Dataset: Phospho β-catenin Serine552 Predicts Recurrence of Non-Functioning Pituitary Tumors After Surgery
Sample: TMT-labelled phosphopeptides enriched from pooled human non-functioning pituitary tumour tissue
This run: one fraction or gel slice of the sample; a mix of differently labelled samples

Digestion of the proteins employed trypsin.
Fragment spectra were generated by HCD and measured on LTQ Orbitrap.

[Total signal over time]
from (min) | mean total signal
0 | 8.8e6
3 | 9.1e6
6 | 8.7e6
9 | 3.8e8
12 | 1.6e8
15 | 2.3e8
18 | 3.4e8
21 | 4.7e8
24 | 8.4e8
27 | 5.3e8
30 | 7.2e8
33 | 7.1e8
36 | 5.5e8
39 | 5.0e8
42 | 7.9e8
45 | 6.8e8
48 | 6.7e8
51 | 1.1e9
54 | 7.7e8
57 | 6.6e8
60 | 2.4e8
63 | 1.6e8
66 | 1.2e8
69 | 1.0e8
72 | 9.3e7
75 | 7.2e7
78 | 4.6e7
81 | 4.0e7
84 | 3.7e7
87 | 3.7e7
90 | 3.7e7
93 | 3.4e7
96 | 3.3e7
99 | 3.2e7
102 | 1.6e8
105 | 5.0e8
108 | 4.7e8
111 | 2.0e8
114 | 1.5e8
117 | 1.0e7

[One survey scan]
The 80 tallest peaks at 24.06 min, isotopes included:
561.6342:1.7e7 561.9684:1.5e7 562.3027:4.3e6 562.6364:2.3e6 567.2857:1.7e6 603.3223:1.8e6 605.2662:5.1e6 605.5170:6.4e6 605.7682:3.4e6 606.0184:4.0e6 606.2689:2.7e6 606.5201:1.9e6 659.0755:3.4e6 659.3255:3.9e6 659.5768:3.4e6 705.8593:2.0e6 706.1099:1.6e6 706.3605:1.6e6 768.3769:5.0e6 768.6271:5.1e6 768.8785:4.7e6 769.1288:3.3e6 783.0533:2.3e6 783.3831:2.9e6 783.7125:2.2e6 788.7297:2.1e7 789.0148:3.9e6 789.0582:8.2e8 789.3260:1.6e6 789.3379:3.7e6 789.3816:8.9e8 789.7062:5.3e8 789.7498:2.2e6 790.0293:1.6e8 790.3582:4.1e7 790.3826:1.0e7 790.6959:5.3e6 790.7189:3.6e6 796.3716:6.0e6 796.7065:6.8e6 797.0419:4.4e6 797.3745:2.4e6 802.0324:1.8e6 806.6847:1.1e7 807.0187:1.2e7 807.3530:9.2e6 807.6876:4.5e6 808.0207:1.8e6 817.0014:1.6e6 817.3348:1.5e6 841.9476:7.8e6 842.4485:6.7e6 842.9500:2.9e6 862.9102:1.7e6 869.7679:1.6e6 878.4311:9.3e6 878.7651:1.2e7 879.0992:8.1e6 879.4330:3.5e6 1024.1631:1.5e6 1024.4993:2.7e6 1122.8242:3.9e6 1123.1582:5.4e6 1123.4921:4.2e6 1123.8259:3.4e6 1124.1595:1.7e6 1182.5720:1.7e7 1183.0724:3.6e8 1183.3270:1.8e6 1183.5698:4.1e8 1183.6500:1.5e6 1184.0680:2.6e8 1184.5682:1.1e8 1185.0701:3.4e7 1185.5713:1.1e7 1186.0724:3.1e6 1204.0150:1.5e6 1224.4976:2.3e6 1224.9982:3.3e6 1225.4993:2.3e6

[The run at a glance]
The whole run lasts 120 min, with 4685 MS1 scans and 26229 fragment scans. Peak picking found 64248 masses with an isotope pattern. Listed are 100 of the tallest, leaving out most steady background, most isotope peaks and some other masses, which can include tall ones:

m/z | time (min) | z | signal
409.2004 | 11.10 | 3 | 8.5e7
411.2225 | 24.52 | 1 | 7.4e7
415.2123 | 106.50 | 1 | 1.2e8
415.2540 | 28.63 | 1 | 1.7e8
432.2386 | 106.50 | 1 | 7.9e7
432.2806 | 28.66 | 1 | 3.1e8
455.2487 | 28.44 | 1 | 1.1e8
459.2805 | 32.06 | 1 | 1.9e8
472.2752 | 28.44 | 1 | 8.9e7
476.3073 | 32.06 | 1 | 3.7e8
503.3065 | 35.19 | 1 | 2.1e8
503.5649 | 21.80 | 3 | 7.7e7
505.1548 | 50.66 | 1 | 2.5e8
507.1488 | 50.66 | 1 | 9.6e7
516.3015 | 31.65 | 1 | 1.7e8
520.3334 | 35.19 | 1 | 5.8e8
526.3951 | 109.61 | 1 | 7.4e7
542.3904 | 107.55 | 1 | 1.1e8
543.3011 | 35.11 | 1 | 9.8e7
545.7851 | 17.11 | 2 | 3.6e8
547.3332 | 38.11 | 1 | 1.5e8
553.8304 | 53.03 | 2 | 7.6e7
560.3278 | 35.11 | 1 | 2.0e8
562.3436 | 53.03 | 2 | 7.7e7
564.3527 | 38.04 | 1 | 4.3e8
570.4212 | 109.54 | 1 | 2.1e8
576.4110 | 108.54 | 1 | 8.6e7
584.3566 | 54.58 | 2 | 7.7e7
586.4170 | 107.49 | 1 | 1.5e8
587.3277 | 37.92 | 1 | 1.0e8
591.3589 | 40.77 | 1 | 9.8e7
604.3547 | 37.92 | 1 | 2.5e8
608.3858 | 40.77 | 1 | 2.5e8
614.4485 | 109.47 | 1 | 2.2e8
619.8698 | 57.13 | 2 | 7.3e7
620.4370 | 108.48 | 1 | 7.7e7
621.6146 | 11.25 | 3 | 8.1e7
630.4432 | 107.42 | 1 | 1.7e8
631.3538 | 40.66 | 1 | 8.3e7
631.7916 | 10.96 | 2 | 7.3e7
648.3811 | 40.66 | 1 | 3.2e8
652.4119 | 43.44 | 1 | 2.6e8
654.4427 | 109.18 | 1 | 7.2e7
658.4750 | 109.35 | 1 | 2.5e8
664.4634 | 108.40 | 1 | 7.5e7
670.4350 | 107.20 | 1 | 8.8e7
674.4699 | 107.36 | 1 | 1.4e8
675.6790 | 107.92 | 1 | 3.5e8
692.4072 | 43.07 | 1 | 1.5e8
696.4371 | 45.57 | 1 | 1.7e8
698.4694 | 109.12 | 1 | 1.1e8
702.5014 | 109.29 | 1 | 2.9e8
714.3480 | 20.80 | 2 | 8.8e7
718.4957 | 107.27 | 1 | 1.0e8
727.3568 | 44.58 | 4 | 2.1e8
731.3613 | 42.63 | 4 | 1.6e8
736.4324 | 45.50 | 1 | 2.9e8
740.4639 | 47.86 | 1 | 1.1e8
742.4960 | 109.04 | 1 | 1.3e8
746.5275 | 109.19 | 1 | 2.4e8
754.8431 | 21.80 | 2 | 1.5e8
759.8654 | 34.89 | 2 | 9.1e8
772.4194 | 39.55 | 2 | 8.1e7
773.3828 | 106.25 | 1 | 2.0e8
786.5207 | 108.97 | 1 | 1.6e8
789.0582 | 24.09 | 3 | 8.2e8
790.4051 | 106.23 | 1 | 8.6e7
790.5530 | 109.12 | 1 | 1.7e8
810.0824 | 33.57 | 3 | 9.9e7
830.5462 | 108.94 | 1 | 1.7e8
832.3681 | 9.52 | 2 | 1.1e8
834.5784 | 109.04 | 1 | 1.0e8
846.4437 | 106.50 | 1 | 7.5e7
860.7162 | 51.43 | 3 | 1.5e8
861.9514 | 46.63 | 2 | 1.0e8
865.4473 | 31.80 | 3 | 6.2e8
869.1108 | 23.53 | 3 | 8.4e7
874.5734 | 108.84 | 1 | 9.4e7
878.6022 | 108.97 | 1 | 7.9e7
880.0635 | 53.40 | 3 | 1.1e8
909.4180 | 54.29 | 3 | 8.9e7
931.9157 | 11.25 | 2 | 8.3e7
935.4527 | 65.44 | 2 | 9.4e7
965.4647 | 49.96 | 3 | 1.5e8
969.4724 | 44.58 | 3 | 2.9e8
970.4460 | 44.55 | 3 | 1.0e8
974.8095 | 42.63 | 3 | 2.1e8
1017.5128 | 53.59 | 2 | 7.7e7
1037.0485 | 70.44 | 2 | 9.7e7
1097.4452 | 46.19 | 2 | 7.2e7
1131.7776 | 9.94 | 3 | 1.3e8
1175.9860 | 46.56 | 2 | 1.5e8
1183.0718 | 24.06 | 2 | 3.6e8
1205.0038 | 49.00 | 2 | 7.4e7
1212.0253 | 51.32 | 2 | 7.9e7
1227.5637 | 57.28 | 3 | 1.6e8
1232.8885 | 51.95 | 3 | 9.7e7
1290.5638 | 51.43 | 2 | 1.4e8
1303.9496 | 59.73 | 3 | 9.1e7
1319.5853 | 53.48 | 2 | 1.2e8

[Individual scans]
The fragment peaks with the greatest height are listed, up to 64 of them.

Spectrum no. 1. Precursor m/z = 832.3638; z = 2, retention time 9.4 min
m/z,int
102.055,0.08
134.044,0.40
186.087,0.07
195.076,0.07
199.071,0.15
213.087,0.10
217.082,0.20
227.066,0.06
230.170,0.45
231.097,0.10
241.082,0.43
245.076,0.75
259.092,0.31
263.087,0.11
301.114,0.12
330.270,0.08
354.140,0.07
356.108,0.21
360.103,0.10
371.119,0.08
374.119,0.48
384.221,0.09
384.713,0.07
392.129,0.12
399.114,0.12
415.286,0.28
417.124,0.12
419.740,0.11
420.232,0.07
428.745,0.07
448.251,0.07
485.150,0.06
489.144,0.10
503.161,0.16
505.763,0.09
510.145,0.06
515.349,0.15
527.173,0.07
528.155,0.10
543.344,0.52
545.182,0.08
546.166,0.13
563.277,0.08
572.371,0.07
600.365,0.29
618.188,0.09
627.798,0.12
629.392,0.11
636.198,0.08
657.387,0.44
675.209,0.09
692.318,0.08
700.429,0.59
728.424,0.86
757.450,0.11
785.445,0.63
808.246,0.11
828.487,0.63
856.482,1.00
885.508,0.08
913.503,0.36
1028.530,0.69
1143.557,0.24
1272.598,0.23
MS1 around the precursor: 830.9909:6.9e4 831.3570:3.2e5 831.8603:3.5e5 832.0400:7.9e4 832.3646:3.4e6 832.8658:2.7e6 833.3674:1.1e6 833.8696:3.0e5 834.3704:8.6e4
Best hit: K(tmt)GQGGAGAGDDEEED, 99%
Protein: Small ribosomal subunit protein uS4 (RPS9, P46781)
Assignments:
  102.055 imm. E
  134.044 y1
  186.087 GQ internal
  230.170 intact tag
  231.097 EE-CO internal
  241.082 EE-H2O internal
  245.076 y2-H2O
  259.092 EE internal
  263.087 y2
  301.114 GAGD internal
  330.270 a1
  360.103 DDE internal
  374.119 y3-H2O
  384.221 b7-H2O^2+
  384.713 b7-NH3^2+
  392.129 y3
  415.286 b2
  417.124 GDDE internal
  419.740 b8-H2O^2+
  420.232 b8-NH3^2+
  428.745 b8^2+
  448.251 b9-H2O^2+
  489.144 DDEE internal
  503.161 y4-H2O
  505.763 b10-H2O^2+
  515.349 a3
  543.344 b3
  563.277 b11-H2O^2+
  572.371 a4
  600.365 b4
  618.188 y5-H2O
  627.798 b12-H2O^2+
  629.392 a5
  636.198 y5
  657.387 b5
  692.318 b13-H2O^2+
  700.429 a6
  728.424 b6
  757.450 a7
  785.445 b7
  808.246 y7
  828.487 a8
  856.482 b8
  885.508 a9
  913.503 b9
  1028.530 b10
  1143.557 b11
  1272.598 b12

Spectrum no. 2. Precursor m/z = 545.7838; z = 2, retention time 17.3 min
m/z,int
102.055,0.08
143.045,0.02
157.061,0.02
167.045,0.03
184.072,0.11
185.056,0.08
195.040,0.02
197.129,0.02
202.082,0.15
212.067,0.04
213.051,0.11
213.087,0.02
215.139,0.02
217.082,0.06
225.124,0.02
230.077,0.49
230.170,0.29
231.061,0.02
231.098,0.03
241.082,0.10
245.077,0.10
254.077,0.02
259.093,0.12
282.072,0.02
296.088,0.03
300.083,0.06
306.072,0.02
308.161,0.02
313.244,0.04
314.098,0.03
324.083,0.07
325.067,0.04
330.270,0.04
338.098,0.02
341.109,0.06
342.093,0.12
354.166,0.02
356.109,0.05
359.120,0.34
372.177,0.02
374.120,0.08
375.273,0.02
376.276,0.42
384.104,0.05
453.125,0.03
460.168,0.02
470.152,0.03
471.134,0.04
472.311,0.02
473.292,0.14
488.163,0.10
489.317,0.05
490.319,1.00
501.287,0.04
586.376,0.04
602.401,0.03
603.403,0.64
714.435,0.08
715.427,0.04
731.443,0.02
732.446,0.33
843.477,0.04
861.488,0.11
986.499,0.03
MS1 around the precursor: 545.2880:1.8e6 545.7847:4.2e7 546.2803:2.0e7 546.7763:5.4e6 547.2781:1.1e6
Best hit: NDEELNK(tmt), 99%
Protein: Histone H2A type 1-A (H2AC1, Q96QV6) (or a close relative)
Assignments:
  102.055 imm. E
  202.082 a2
  212.067 b2-H2O
  213.051 b2-NH3
  217.082 DE-CO internal
  230.077 b2
  230.170 intact tag
  231.098 EE-CO internal
  241.082 EE-H2O internal
  245.077 DE internal
  259.093 EE internal
  341.109 b3-H2O
  342.093 b3-NH3
  354.166 EEL-H2O internal
  356.109 DEE-H2O internal
  359.120 b3
  372.177 EEL internal
  374.120 DEE internal
  376.276 y1
  460.168 a4
  470.152 b4-H2O
  471.134 b4-NH3
  472.311 y2-H2O
  473.292 y2-NH3
  488.163 b4
  490.319 y2
  586.376 y3-NH3
  603.403 y3
  714.435 y4-H2O
  732.446 y4
  843.477 y5-H2O
  861.488 y5

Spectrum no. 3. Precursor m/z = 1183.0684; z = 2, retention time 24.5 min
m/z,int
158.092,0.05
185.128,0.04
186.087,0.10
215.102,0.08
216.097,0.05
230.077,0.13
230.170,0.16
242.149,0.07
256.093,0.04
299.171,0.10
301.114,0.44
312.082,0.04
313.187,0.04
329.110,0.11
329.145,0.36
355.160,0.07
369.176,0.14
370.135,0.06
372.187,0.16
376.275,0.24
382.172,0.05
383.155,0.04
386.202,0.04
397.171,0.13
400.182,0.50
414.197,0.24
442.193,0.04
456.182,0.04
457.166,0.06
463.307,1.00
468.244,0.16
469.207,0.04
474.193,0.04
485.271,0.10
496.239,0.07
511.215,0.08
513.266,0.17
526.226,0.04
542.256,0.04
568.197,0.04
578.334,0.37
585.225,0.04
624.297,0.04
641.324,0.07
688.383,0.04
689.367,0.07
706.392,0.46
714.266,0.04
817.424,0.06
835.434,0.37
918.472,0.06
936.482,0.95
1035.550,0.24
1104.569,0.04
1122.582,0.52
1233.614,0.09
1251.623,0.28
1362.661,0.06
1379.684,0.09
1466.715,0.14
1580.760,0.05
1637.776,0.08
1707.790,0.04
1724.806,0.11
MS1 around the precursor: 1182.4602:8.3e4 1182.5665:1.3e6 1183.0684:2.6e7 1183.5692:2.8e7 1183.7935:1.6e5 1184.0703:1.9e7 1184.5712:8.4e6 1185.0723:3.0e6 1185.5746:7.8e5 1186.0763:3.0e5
Best hit: VDNALQSGNSQESVTEQDSK(tmt), 99%
Protein: Immunoglobulin kappa constant (IGKC, P01834) (or a close relative)
Assignments:
  158.092 NA-CO internal
  185.128 AL internal
  186.087 NA internal
  215.102 b2
  216.097 QS internal
  230.077 DN internal
  230.170 intact tag
  242.149 LQ internal
  299.171 NAL internal
  301.114 DNA internal
  313.187 ALQ internal
  329.145 b3
  372.187 a4
  376.275 y1
  382.172 b4-H2O
  383.155 b4-NH3
  386.202 LQSG internal
  400.182 b4
  414.197 DNAL internal
  463.307 y2
  485.271 a5
  496.239 b5-NH3
  513.266 b5
  578.334 y3
  624.297 b6-NH3
  641.324 b6
  688.383 y4-H2O
  689.367 y4-NH3
  706.392 y4
  817.424 y5-H2O
  835.434 y5
  918.472 y6-H2O
  936.482 y6
  1035.550 y7
  1104.569 y8-H2O
  1122.582 y8
  1233.614 y9-H2O
  1251.623 y9
  1362.661 y10-NH3
  1379.684 y10
  1466.715 y11
  1580.760 y12
  1637.776 y13
  1707.790 y14-NH3
  1724.806 y14

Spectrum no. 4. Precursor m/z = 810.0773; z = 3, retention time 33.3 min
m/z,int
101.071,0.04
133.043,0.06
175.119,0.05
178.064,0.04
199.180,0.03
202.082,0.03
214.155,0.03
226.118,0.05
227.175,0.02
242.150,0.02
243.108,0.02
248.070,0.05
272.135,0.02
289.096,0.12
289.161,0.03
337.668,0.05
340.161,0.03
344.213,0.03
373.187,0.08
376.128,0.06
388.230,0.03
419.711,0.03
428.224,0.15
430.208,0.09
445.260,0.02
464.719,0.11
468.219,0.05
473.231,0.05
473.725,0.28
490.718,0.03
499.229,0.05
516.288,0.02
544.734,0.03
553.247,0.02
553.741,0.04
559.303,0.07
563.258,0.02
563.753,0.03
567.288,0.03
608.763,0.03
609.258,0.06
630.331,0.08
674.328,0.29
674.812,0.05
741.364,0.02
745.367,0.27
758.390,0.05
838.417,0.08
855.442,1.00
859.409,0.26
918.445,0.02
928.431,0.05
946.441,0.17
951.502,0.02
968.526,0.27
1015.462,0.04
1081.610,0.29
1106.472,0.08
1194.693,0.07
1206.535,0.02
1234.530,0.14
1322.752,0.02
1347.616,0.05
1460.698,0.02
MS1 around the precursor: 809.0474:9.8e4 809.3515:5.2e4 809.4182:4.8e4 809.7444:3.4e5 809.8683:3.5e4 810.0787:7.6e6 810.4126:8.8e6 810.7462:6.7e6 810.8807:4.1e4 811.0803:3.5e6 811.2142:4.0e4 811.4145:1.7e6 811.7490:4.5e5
Best hit: (tmt)-NTNDANSC(cam)QIIIPQNQVNR, 99%
Protein: Rab GDP dissociation inhibitor alpha (GDI1, P31150) (or a close relative)
Assignments:
  101.071 imm. Q
  133.043 imm. C(cam)
  175.119 y1
  199.180 II-CO internal
  202.082 NS internal
  214.155 QI-CO internal
  226.118 PQ internal
  227.175 II internal
  242.150 QI internal
  243.108 QN internal
  248.070 SC(cam) internal
  272.135 y2-NH3
  289.096 C(cam)Q internal
  289.161 y2
  340.161 PQN internal
  344.213 b1
  376.128 SC(cam)Q internal
  388.230 y3
  419.711 y7-NH3^2+
  428.224 y7^2+
  445.260 b2
  468.219 PQNQ internal
  516.288 y4
  559.303 b3
  567.288 PQNQV internal
  630.331 y5
  674.328 b4
  741.364 y6-NH3
  745.367 b5
  758.390 y6
  838.417 y7-NH3
  855.442 y7
  859.409 b6
  918.445 a7
  928.431 b7-H2O
  946.441 b7
  951.502 y8-NH3
  968.526 y8
  1081.610 y9
  1106.472 b8
  1194.693 y10
  1206.535 a9
  1234.530 b9
  1322.752 y11
  1347.616 b10
  1460.698 b11

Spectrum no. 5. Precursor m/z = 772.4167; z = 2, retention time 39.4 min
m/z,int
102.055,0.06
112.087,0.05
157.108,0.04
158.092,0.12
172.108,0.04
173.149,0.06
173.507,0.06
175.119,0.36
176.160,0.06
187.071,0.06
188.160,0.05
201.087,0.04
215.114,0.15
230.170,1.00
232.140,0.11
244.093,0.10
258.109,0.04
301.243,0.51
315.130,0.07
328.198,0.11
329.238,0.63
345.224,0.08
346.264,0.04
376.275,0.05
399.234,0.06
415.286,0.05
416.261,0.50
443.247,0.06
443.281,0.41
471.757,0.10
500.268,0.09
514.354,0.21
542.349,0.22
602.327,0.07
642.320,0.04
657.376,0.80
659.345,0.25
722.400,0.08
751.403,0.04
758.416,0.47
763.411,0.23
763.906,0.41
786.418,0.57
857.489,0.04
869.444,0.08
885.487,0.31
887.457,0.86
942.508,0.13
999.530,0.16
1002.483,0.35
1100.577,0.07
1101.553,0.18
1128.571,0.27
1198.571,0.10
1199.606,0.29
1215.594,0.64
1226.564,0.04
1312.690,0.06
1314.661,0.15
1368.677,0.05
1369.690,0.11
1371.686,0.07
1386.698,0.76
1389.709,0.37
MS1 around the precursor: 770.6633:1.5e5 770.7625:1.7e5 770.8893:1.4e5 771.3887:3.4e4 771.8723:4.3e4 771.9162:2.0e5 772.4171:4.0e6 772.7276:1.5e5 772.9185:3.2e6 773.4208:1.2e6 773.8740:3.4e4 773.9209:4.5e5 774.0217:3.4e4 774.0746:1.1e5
Best hit: (tmt)-VNVDEVGGEALGR, 99%
Protein: Hemoglobin subunit beta (HBB, P68871) (or a close relative)
Assignments:
  102.055 imm. E
  112.087 imm. R-NH3
  157.108 y1-H2O
  158.092 y1-NH3
  175.119 y1
  187.071 GE internal
  201.087 EA internal
  215.114 y2-NH3
  230.170 intact tag
  232.140 y2
  244.093 GGE internal
  258.109 GEA internal
  301.243 a1
  315.130 GGEA internal
  328.198 y3-NH3
  329.238 b1
  345.224 y3
  399.234 y4-NH3
  415.286 a2
  416.261 y4
  443.281 b2
  514.354 a3
  542.349 b3
  602.327 y6
  642.320 y7-NH3
  657.376 b4
  659.345 y7
  758.416 y8
  763.411 p-H2O^2+
  763.906 p-NH3^2+
  786.418 b5
  857.489 a6
  869.444 y9-H2O
  885.487 b6
  887.457 y9
  942.508 b7
  999.530 b8
  1002.483 y10
  1100.577 a9
  1101.553 y11
  1128.571 b9
  1198.571 y12-NH3
  1199.606 b10
  1215.594 y12
  1312.690 b11

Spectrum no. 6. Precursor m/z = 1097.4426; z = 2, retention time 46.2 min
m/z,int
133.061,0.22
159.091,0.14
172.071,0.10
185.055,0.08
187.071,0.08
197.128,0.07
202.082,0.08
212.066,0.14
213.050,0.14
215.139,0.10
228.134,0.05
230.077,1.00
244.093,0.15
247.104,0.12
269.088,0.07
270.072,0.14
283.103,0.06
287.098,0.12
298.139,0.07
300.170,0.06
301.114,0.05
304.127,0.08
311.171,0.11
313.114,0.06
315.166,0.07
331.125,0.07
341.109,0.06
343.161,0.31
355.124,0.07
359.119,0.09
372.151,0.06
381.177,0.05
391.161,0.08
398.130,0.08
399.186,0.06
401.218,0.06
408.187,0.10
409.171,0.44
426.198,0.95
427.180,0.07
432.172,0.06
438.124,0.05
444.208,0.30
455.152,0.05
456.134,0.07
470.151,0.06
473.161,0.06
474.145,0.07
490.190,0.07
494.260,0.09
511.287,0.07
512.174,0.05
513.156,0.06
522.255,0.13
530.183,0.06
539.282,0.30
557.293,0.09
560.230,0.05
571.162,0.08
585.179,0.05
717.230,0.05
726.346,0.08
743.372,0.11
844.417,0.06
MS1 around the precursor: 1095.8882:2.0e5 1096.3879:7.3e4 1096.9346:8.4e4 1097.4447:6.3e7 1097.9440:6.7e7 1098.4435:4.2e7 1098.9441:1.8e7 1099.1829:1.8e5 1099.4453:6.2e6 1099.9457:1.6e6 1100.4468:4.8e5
Best hit: DNLTLWTSDQQDDDGGEGNN, 99%
Protein: 14-3-3 protein gamma (YWHAG, P61981)
Assignments:
  133.061 y1
  159.091 imm. W
  172.071 GN internal
  187.071 GE internal
  197.128 LT-H2O internal
  202.082 a2
  212.066 b2-H2O
  213.050 b2-NH3
  215.139 LT internal
  228.134 NL internal
  230.077 b2
  244.093 DQ internal
  247.104 y2
  283.103 EGN-H2O internal
  287.098 y3-NH3
  300.170 LW internal
  301.114 EGN internal
  304.127 y3
  313.114 SDQ-H2O internal
  315.166 a3
  331.125 SDQ internal
  343.161 b3
  359.119 QDD internal
  372.151 DQQ internal
  401.218 TLW internal
  426.198 b4-H2O
  427.180 b4-NH3
  432.172 TSDQ internal
  444.208 b4
  473.161 y5-NH3
  474.145 QDDD internal
  490.190 y5
  530.183 y6-NH3
  539.282 b5-H2O
  557.293 b5
  726.346 b6-NH3
  743.372 b6
  844.417 b7

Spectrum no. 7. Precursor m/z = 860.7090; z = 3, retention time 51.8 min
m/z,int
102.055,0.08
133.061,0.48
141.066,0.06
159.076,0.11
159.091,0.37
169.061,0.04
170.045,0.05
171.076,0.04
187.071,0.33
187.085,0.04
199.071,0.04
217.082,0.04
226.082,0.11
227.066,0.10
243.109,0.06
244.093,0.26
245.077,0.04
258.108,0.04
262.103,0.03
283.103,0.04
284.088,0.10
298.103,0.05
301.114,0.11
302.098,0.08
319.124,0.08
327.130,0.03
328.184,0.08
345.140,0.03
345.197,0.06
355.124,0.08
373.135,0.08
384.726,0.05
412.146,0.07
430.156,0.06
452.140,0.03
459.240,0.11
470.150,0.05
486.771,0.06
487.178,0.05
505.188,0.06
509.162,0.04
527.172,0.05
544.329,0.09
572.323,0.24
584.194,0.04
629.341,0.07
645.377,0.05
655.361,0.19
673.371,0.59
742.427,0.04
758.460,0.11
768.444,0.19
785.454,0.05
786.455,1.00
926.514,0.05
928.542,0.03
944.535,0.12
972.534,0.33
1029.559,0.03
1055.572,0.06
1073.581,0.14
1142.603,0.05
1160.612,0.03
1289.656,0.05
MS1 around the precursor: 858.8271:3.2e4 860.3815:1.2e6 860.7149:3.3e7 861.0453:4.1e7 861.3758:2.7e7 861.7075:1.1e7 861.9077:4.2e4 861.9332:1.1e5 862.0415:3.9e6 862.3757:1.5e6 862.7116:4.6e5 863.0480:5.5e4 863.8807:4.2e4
Best hit: (tmt)-DNLTLWTSENQGDEGDAGEGEN, 99%
Protein: 14-3-3 protein beta/alpha (YWHAB, P31946)
Assignments:
  102.055 imm. E
  133.061 y1
  159.076 EG-CO internal
  159.091 imm. W
  169.061 EG-H2O internal
  187.071 EG internal
  199.071 SE-H2O internal
  217.082 SE internal
  243.109 NQ internal
  244.093 y2-H2O
  245.077 y2-NH3
  258.108 AGE internal
  262.103 y2
  301.114 y3-H2O
  302.098 y3-NH3
  319.124 y3
  345.197 b1
  373.135 EGDA internal
  430.156 y4-H2O
  459.240 b2
  487.178 y5-H2O
  505.188 y5
  544.329 a3
  572.323 b3
  645.377 a4
  655.361 b4-H2O
  673.371 b4
  758.460 a5
  768.444 b5-H2O
  786.455 b5
  944.535 a6
  972.534 b6
  1055.572 b7-H2O
  1073.581 b7
  1142.603 b8-H2O
  1160.612 b8
  1289.656 b9

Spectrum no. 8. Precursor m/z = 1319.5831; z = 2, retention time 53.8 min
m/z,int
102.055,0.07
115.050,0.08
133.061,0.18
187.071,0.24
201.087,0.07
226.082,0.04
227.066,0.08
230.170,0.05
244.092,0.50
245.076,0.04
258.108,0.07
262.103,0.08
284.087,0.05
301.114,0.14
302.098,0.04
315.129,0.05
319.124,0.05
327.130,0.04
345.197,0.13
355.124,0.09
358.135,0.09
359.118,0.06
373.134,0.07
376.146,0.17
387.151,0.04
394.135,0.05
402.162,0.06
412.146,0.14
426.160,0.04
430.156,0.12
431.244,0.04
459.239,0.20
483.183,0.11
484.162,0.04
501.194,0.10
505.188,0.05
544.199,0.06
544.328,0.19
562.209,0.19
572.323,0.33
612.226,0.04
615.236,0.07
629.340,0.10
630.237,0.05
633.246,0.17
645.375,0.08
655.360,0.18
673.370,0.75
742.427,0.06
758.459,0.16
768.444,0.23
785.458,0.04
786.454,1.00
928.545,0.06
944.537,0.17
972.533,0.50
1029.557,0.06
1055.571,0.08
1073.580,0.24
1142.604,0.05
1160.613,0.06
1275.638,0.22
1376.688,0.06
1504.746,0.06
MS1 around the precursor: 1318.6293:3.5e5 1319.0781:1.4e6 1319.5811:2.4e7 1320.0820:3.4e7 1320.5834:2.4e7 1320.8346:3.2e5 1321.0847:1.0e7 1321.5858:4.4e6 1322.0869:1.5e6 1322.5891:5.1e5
Best hit: (tmt)-DNLTLWTSDTQGDEAEAGEGGEN, 99%
Protein: 14-3-3 protein zeta/delta (YWHAZ, P63104)
Assignments:
  102.055 imm. E
  115.050 y1-H2O
  133.061 y1
  187.071 GE internal
  201.087 EA internal
  230.170 intact tag
  244.092 y2-H2O
  245.076 y2-NH3
  258.108 EAG internal
  262.103 y2
  301.114 y3-H2O
  302.098 y3-NH3
  315.129 AGEG internal
  319.124 y3
  345.197 b1
  358.135 y4-H2O
  359.118 y4-NH3
  373.134 GDEA internal
  376.146 y4
  387.151 EAGE internal
  402.162 DTQG internal
  430.156 QGDE internal
  431.244 a2
  459.239 b2
  505.188 y5
  544.199 y6-H2O
  544.328 a3
  562.209 y6
  572.323 b3
  615.236 y7-H2O
  633.246 y7
  645.375 a4
  655.360 b4-H2O
  673.370 b4
  758.459 a5
  768.444 b5-H2O
  786.454 b5
  944.537 a6
  972.533 b6
  1055.571 b7-H2O
  1073.580 b7
  1142.604 b8-H2O
  1160.613 b8
  1275.638 b9
  1376.688 b10
  1504.746 b11

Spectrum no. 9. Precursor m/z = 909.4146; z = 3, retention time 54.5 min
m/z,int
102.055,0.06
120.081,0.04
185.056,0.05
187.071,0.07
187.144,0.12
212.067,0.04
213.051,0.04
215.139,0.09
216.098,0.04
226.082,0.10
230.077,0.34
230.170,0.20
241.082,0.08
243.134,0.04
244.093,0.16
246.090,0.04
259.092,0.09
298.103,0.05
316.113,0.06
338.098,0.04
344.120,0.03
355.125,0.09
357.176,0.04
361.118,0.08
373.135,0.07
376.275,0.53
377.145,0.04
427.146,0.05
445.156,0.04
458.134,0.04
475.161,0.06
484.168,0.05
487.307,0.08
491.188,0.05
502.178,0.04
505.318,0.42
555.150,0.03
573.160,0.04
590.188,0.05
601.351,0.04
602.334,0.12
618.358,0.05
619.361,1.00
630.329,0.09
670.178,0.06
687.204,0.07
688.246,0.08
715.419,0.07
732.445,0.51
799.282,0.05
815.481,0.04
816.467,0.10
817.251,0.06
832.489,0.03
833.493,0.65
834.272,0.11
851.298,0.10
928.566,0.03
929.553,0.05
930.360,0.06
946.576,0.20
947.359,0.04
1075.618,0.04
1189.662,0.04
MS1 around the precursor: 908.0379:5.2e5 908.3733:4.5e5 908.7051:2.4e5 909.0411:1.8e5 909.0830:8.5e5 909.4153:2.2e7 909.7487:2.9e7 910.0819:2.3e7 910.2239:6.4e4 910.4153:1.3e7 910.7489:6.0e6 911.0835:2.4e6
Best hit: DNMNDNFLEGEEENELTLNEK(tmt), 99%
Protein: Secretogranin-1 (CHGB, P05060)
Assignments:
  102.055 imm. E
  120.081 imm. F
  187.071 EG internal
  187.144 LT-CO internal
  212.067 b2-H2O
  213.051 b2-NH3
  215.139 LT internal
  216.098 EN-CO internal
  226.082 EN-H2O internal
  230.077 b2
  230.170 intact tag
  241.082 EE-H2O internal
  243.134 LE internal
  244.093 EN internal
  246.090 NM internal
  259.092 EE internal
  298.103 EGE-H2O internal
  316.113 EGE internal
  344.120 NDN internal
  355.125 EEN-H2O internal
  357.176 NEL internal
  361.118 b3
  373.135 EEN internal
  376.275 y1
  377.145 DNF internal
  445.156 EGEE internal
  458.134 b4-NH3
  475.161 b4
  487.307 y2-H2O
  491.188 NDNF internal
  502.178 EEEN internal
  505.318 y2
  573.160 b5-NH3
  590.188 b5
  601.351 y3-H2O
  602.334 y3-NH3
  619.361 y3
  687.204 b6-NH3
  715.419 y4-NH3
  732.445 y4
  815.481 y5-H2O
  816.467 y5-NH3
  833.493 y5
  834.272 b7-NH3
  851.298 b7
  928.566 y6-H2O
  929.553 y6-NH3
  946.576 y6
  947.359 b8-NH3
  1075.618 y7
  1189.662 y8

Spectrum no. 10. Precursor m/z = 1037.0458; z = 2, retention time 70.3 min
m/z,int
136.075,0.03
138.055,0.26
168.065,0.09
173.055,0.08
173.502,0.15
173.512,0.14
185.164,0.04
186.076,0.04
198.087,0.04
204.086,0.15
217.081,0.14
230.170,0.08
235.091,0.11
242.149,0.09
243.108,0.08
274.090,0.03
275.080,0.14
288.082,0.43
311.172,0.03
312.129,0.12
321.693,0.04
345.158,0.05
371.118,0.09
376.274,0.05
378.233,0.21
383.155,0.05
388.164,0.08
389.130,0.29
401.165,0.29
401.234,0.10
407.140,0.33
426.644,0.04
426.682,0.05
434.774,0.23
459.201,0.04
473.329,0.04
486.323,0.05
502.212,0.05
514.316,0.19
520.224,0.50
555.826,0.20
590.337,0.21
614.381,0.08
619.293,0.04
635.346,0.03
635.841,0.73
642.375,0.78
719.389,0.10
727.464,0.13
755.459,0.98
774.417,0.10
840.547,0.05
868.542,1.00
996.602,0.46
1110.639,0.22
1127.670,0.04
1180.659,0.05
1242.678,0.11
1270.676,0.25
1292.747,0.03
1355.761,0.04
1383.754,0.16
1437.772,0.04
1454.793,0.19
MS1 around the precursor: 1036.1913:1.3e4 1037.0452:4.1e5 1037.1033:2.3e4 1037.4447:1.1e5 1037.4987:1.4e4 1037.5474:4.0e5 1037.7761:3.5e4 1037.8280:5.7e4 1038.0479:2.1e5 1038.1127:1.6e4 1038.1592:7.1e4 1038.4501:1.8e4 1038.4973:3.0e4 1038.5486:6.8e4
Best hit: (tmt)-GNLQLLQNC(cam)LAVLN(deam)GDT, 98%
Protein: Sorting nexin-6 (SNX6, Q9UNH7)
Assignments:
  173.055 N(deam)G internal
  217.081 y2-H2O
  230.170 intact tag
  235.091 y2
  242.149 LQ internal
  243.108 QN internal
  275.080 NC(cam) internal
  288.082 N(deam)GD internal
  345.158 C(cam)LA internal
  388.164 NC(cam)L internal
  389.130 y4-H2O
  401.165 LN(deam)GD internal
  401.234 b2
  407.140 y4
  459.201 NC(cam)LA internal
  486.323 a3
  502.212 y5-H2O
  514.316 b3
  520.224 y5
  614.381 a4
  619.293 y6
  642.375 b4
  727.464 a5
  755.459 b5
  840.547 a6
  868.542 b6
  996.602 b7
  1110.639 b8
  1242.678 a9
  1270.676 b9
  1355.761 a10
  1383.754 b10
  1437.772 b11-NH3
  1454.793 b11

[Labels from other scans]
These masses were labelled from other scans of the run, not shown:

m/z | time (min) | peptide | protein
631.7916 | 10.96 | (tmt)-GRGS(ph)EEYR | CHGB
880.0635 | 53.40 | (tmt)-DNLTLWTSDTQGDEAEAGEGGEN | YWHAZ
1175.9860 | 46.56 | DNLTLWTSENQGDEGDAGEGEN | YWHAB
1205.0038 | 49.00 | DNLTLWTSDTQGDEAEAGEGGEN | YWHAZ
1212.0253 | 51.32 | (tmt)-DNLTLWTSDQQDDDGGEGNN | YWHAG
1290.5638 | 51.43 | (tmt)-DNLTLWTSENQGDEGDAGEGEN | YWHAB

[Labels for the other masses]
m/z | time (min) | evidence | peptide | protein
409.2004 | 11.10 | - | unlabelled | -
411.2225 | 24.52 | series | likely a PEG-type polymer or detergent, one of a series with steps of C2H4O | -
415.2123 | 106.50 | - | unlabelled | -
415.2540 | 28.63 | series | likely a PEG-type polymer or detergent, one of a series with steps of C2H4O | -
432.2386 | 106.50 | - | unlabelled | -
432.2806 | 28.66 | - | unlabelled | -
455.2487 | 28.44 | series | likely a PEG-type polymer or detergent, one of a series with steps of C2H4O | -
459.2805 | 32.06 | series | likely a PEG-type polymer or detergent, one of a series with steps of C2H4O | -
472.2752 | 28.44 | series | likely a PEG-type polymer or detergent, one of a series with steps of C2H4O | -
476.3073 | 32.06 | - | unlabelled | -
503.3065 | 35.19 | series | likely a PEG-type polymer or detergent, one of a series with steps of C2H4O | -
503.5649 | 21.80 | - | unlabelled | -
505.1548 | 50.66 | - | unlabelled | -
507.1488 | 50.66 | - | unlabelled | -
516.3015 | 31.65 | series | likely a PEG-type polymer or detergent, one of a series with steps of C2H4O | -
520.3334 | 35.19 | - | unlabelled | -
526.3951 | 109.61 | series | likely a PEG-type polymer or detergent, one of a series with steps of C2H4O | -
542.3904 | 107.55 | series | likely a PEG-type polymer or detergent, one of a series with steps of C2H4O | -
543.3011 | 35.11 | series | likely a PEG-type polymer or detergent, one of a series with steps of C2H4O | -
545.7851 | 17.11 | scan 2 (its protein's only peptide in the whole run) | NDEELNK(tmt) | H2AC1 (or a close relative) (rests on one peptide)
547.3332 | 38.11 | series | likely a PEG-type polymer or detergent, one of a series with steps of C2H4O | -
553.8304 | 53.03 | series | likely a PEG-type polymer or detergent, one of a series with steps of C2H4O | -
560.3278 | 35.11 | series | likely a PEG-type polymer or detergent, one of a series with steps of C2H4O | -
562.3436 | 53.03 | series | likely a PEG-type polymer or detergent, one of a series with steps of C2H4O | -
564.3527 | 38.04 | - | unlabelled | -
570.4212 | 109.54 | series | likely a PEG-type polymer or detergent, one of a series with steps of C2H4O | -
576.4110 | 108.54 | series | likely a PEG-type polymer or detergent, one of a series with steps of C2H4O | -
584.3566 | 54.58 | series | likely a PEG-type polymer or detergent, one of a series with steps of C2H4O | -
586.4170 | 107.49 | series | likely a PEG-type polymer or detergent, one of a series with steps of C2H4O | -
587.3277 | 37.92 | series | likely a PEG-type polymer or detergent, one of a series with steps of C2H4O | -
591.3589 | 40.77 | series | likely a PEG-type polymer or detergent, one of a series with steps of C2H4O | -
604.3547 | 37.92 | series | likely a PEG-type polymer or detergent, one of a series with steps of C2H4O | -
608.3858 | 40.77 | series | likely a PEG-type polymer or detergent, one of a series with steps of C2H4O | -
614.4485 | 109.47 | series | likely a PEG-type polymer or detergent, one of a series with steps of C2H4O | -
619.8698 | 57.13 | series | likely a PEG-type polymer or detergent, one of a series with steps of C2H4O | -
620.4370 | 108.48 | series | likely a PEG-type polymer or detergent, one of a series with steps of C2H4O | -
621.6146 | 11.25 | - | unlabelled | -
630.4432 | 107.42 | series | likely a PEG-type polymer or detergent, one of a series with steps of C2H4O | -
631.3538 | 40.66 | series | likely a PEG-type polymer or detergent, one of a series with steps of C2H4O | -
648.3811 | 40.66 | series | likely a PEG-type polymer or detergent, one of a series with steps of C2H4O | -
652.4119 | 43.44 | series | likely a PEG-type polymer or detergent, one of a series with steps of C2H4O | -
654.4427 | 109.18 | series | likely a PEG-type polymer or detergent, one of a series with steps of C2H4O | -
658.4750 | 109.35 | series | likely a PEG-type polymer or detergent, one of a series with steps of C2H4O | -
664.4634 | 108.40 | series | likely a PEG-type polymer or detergent, one of a series with steps of C2H4O | -
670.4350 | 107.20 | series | likely a PEG-type polymer or detergent, one of a series with steps of C2H4O | -
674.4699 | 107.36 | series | likely a PEG-type polymer or detergent, one of a series with steps of C2H4O | -
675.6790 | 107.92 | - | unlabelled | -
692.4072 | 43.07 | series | likely a PEG-type polymer or detergent, one of a series with steps of C2H4O | -
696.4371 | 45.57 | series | likely a PEG-type polymer or detergent, one of a series with steps of C2H4O | -
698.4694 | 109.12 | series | likely a PEG-type polymer or detergent, one of a series with steps of C2H4O | -
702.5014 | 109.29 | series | likely a PEG-type polymer or detergent, one of a series with steps of C2H4O | -
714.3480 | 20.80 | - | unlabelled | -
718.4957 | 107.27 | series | likely a PEG-type polymer or detergent, one of a series with steps of C2H4O | -
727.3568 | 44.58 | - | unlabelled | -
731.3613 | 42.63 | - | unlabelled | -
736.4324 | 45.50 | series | likely a PEG-type polymer or detergent, one of a series with steps of C2H4O | -
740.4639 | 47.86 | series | likely a PEG-type polymer or detergent, one of a series with steps of C2H4O | -
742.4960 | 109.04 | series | likely a PEG-type polymer or detergent, one of a series with steps of C2H4O | -
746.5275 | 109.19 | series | likely a PEG-type polymer or detergent, one of a series with steps of C2H4O | -
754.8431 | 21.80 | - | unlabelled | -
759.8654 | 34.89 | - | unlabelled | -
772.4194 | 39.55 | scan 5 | (tmt)-VNVDEVGGEALGR | HBB (or a close relative)
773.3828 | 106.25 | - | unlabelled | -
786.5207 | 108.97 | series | likely a PEG-type polymer or detergent, one of a series with steps of C2H4O | -
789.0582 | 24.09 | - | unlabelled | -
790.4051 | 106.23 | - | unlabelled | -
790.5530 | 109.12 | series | likely a PEG-type polymer or detergent, one of a series with steps of C2H4O | -
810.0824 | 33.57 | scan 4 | (tmt)-NTNDANSC(cam)QIIIPQNQVNR | GDI1 (or a close relative)
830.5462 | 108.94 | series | likely a PEG-type polymer or detergent, one of a series with steps of C2H4O | -
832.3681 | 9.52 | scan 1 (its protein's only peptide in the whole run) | K(tmt)GQGGAGAGDDEEED | RPS9 (rests on one peptide)
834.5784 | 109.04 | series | likely a PEG-type polymer or detergent, one of a series with steps of C2H4O | -
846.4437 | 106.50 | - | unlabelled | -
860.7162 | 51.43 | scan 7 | (tmt)-DNLTLWTSENQGDEGDAGEGEN | YWHAB
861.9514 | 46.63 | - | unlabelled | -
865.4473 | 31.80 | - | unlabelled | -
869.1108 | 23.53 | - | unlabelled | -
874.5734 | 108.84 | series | likely a PEG-type polymer or detergent, one of a series with steps of C2H4O | -
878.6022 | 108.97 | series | likely a PEG-type polymer or detergent, one of a series with steps of C2H4O | -
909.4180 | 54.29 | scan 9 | DNMNDNFLEGEEENELTLNEK(tmt) | CHGB
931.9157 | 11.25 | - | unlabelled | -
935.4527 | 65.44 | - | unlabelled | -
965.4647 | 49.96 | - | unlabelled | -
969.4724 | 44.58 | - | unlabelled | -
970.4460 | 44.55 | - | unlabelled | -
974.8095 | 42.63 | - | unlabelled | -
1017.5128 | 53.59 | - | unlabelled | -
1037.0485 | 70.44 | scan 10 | (tmt)-GNLQLLQNC(cam)LAVLN(deam)GDT | SNX6
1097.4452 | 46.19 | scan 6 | DNLTLWTSDQQDDDGGEGNN | YWHAG
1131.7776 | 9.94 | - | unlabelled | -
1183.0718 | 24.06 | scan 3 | VDNALQSGNSQESVTEQDSK(tmt) | IGKC (or a close relative)
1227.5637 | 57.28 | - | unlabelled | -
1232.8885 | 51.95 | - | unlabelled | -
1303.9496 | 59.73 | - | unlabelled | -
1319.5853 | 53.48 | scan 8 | (tmt)-DNLTLWTSDTQGDEAEAGEGGEN | YWHAZ

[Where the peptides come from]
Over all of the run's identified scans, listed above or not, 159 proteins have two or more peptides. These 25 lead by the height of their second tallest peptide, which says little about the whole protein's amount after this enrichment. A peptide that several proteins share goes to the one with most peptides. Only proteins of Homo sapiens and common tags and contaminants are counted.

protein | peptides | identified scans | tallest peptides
Secretogranin-1 (CHGB, P05060) | 29 | 235 | 8.9e7 7.3e7 5.5e7
14-3-3 protein epsilon (YWHAE, P62258) | 12 | 70 | 5.1e7 3.7e7 4.5e6
Serine/arginine repetitive matrix protein 1 (SRRM1, Q8IYB3) | 10 | 20 | 2.5e7 1.6e7 1.2e7
Hemoglobin subunit beta (HBB, P68871) | 3 | 10 | 8.1e7 1.4e7 8.5e5
Hemoglobin subunit alpha (HBA1, P69905) | 3 | 6 | 1.2e7 1.1e7 7.9e5
Chromogranin-A (CHGA, P10645) | 16 | 30 | 1.8e7 9.5e6 4.2e6
14-3-3 protein beta/alpha (YWHAB, P31946) | 8 | 313 | 1.5e8 7.1e6 7.3e5
Tubulin beta-4B chain (TUBB4B, P68371) (or a close relative) | 2 | 5 | 1.9e7 4.5e6
General transcription factor II-I (GTF2I, P78347) | 4 | 10 | 2.3e7 4.1e6 3.2e6
Fibrinogen alpha chain (FGA, P02671) | 10 | 17 | 1.3e7 3.7e6 3.1e6
28 kDa heat- and acid-stable phosphoprotein (PDAP1, Q13442) | 3 | 6 | 1.7e7 3.2e6 1.2e6
Albumin (ALB, P02768) | 14 | 27 | 1.6e7 2.9e6 1.4e6
Serine/arginine repetitive matrix protein 2 (SRRM2, Q9UQ35) | 10 | 19 | 5.1e6 2.9e6 8.7e5
Cell cycle and apoptosis regulator protein 2 (CCAR2, Q8N163) | 11 | 14 | 3.2e7 2.9e6 2.0e6
Complement C3 (C3, P01024) | 3 | 4 | 1.2e7 2.9e6 1.0e6
Secretogranin-2 (SCG2, P13521) | 5 | 7 | 2.0e7 2.8e6 1.4e6
Vimentin (VIM, P08670) | 5 | 6 | 1.1e7 2.5e6 1.7e6
Thyroid hormone receptor-associated protein 3 (THRAP3, Q9Y2W1) | 3 | 4 | 7.2e6 2.5e6 0
Nuclear ubiquitous casein and cyclin-dependent kinase substrate 1 (NUCKS1, Q9H1E3) | 6 | 12 | 2.7e6 2.1e6 1.2e6
Immunoglobulin kappa constant (IGKC, P01834) (or a close relative) | 6 | 219 | 3.6e8 1.9e6 1.5e6
Haptoglobin (HP, P00738) | 4 | 5 | 5.7e6 1.9e6 8.6e5
14-3-3 protein gamma (YWHAG, P61981) | 4 | 27 | 7.9e7 1.8e6 1.6e6
14-3-3 protein theta (YWHAQ, P27348) | 6 | 329 | 4.6e7 1.7e6 9.7e5
Keratin, type I cytoskeletal 18 (KRT18, P05783) | 5 | 15 | 5.0e6 1.7e6 9.9e5
Collagen alpha-3(VI) chain (COL6A3, P12111) | 4 | 5 | 2.0e7 1.7e6 3.8e5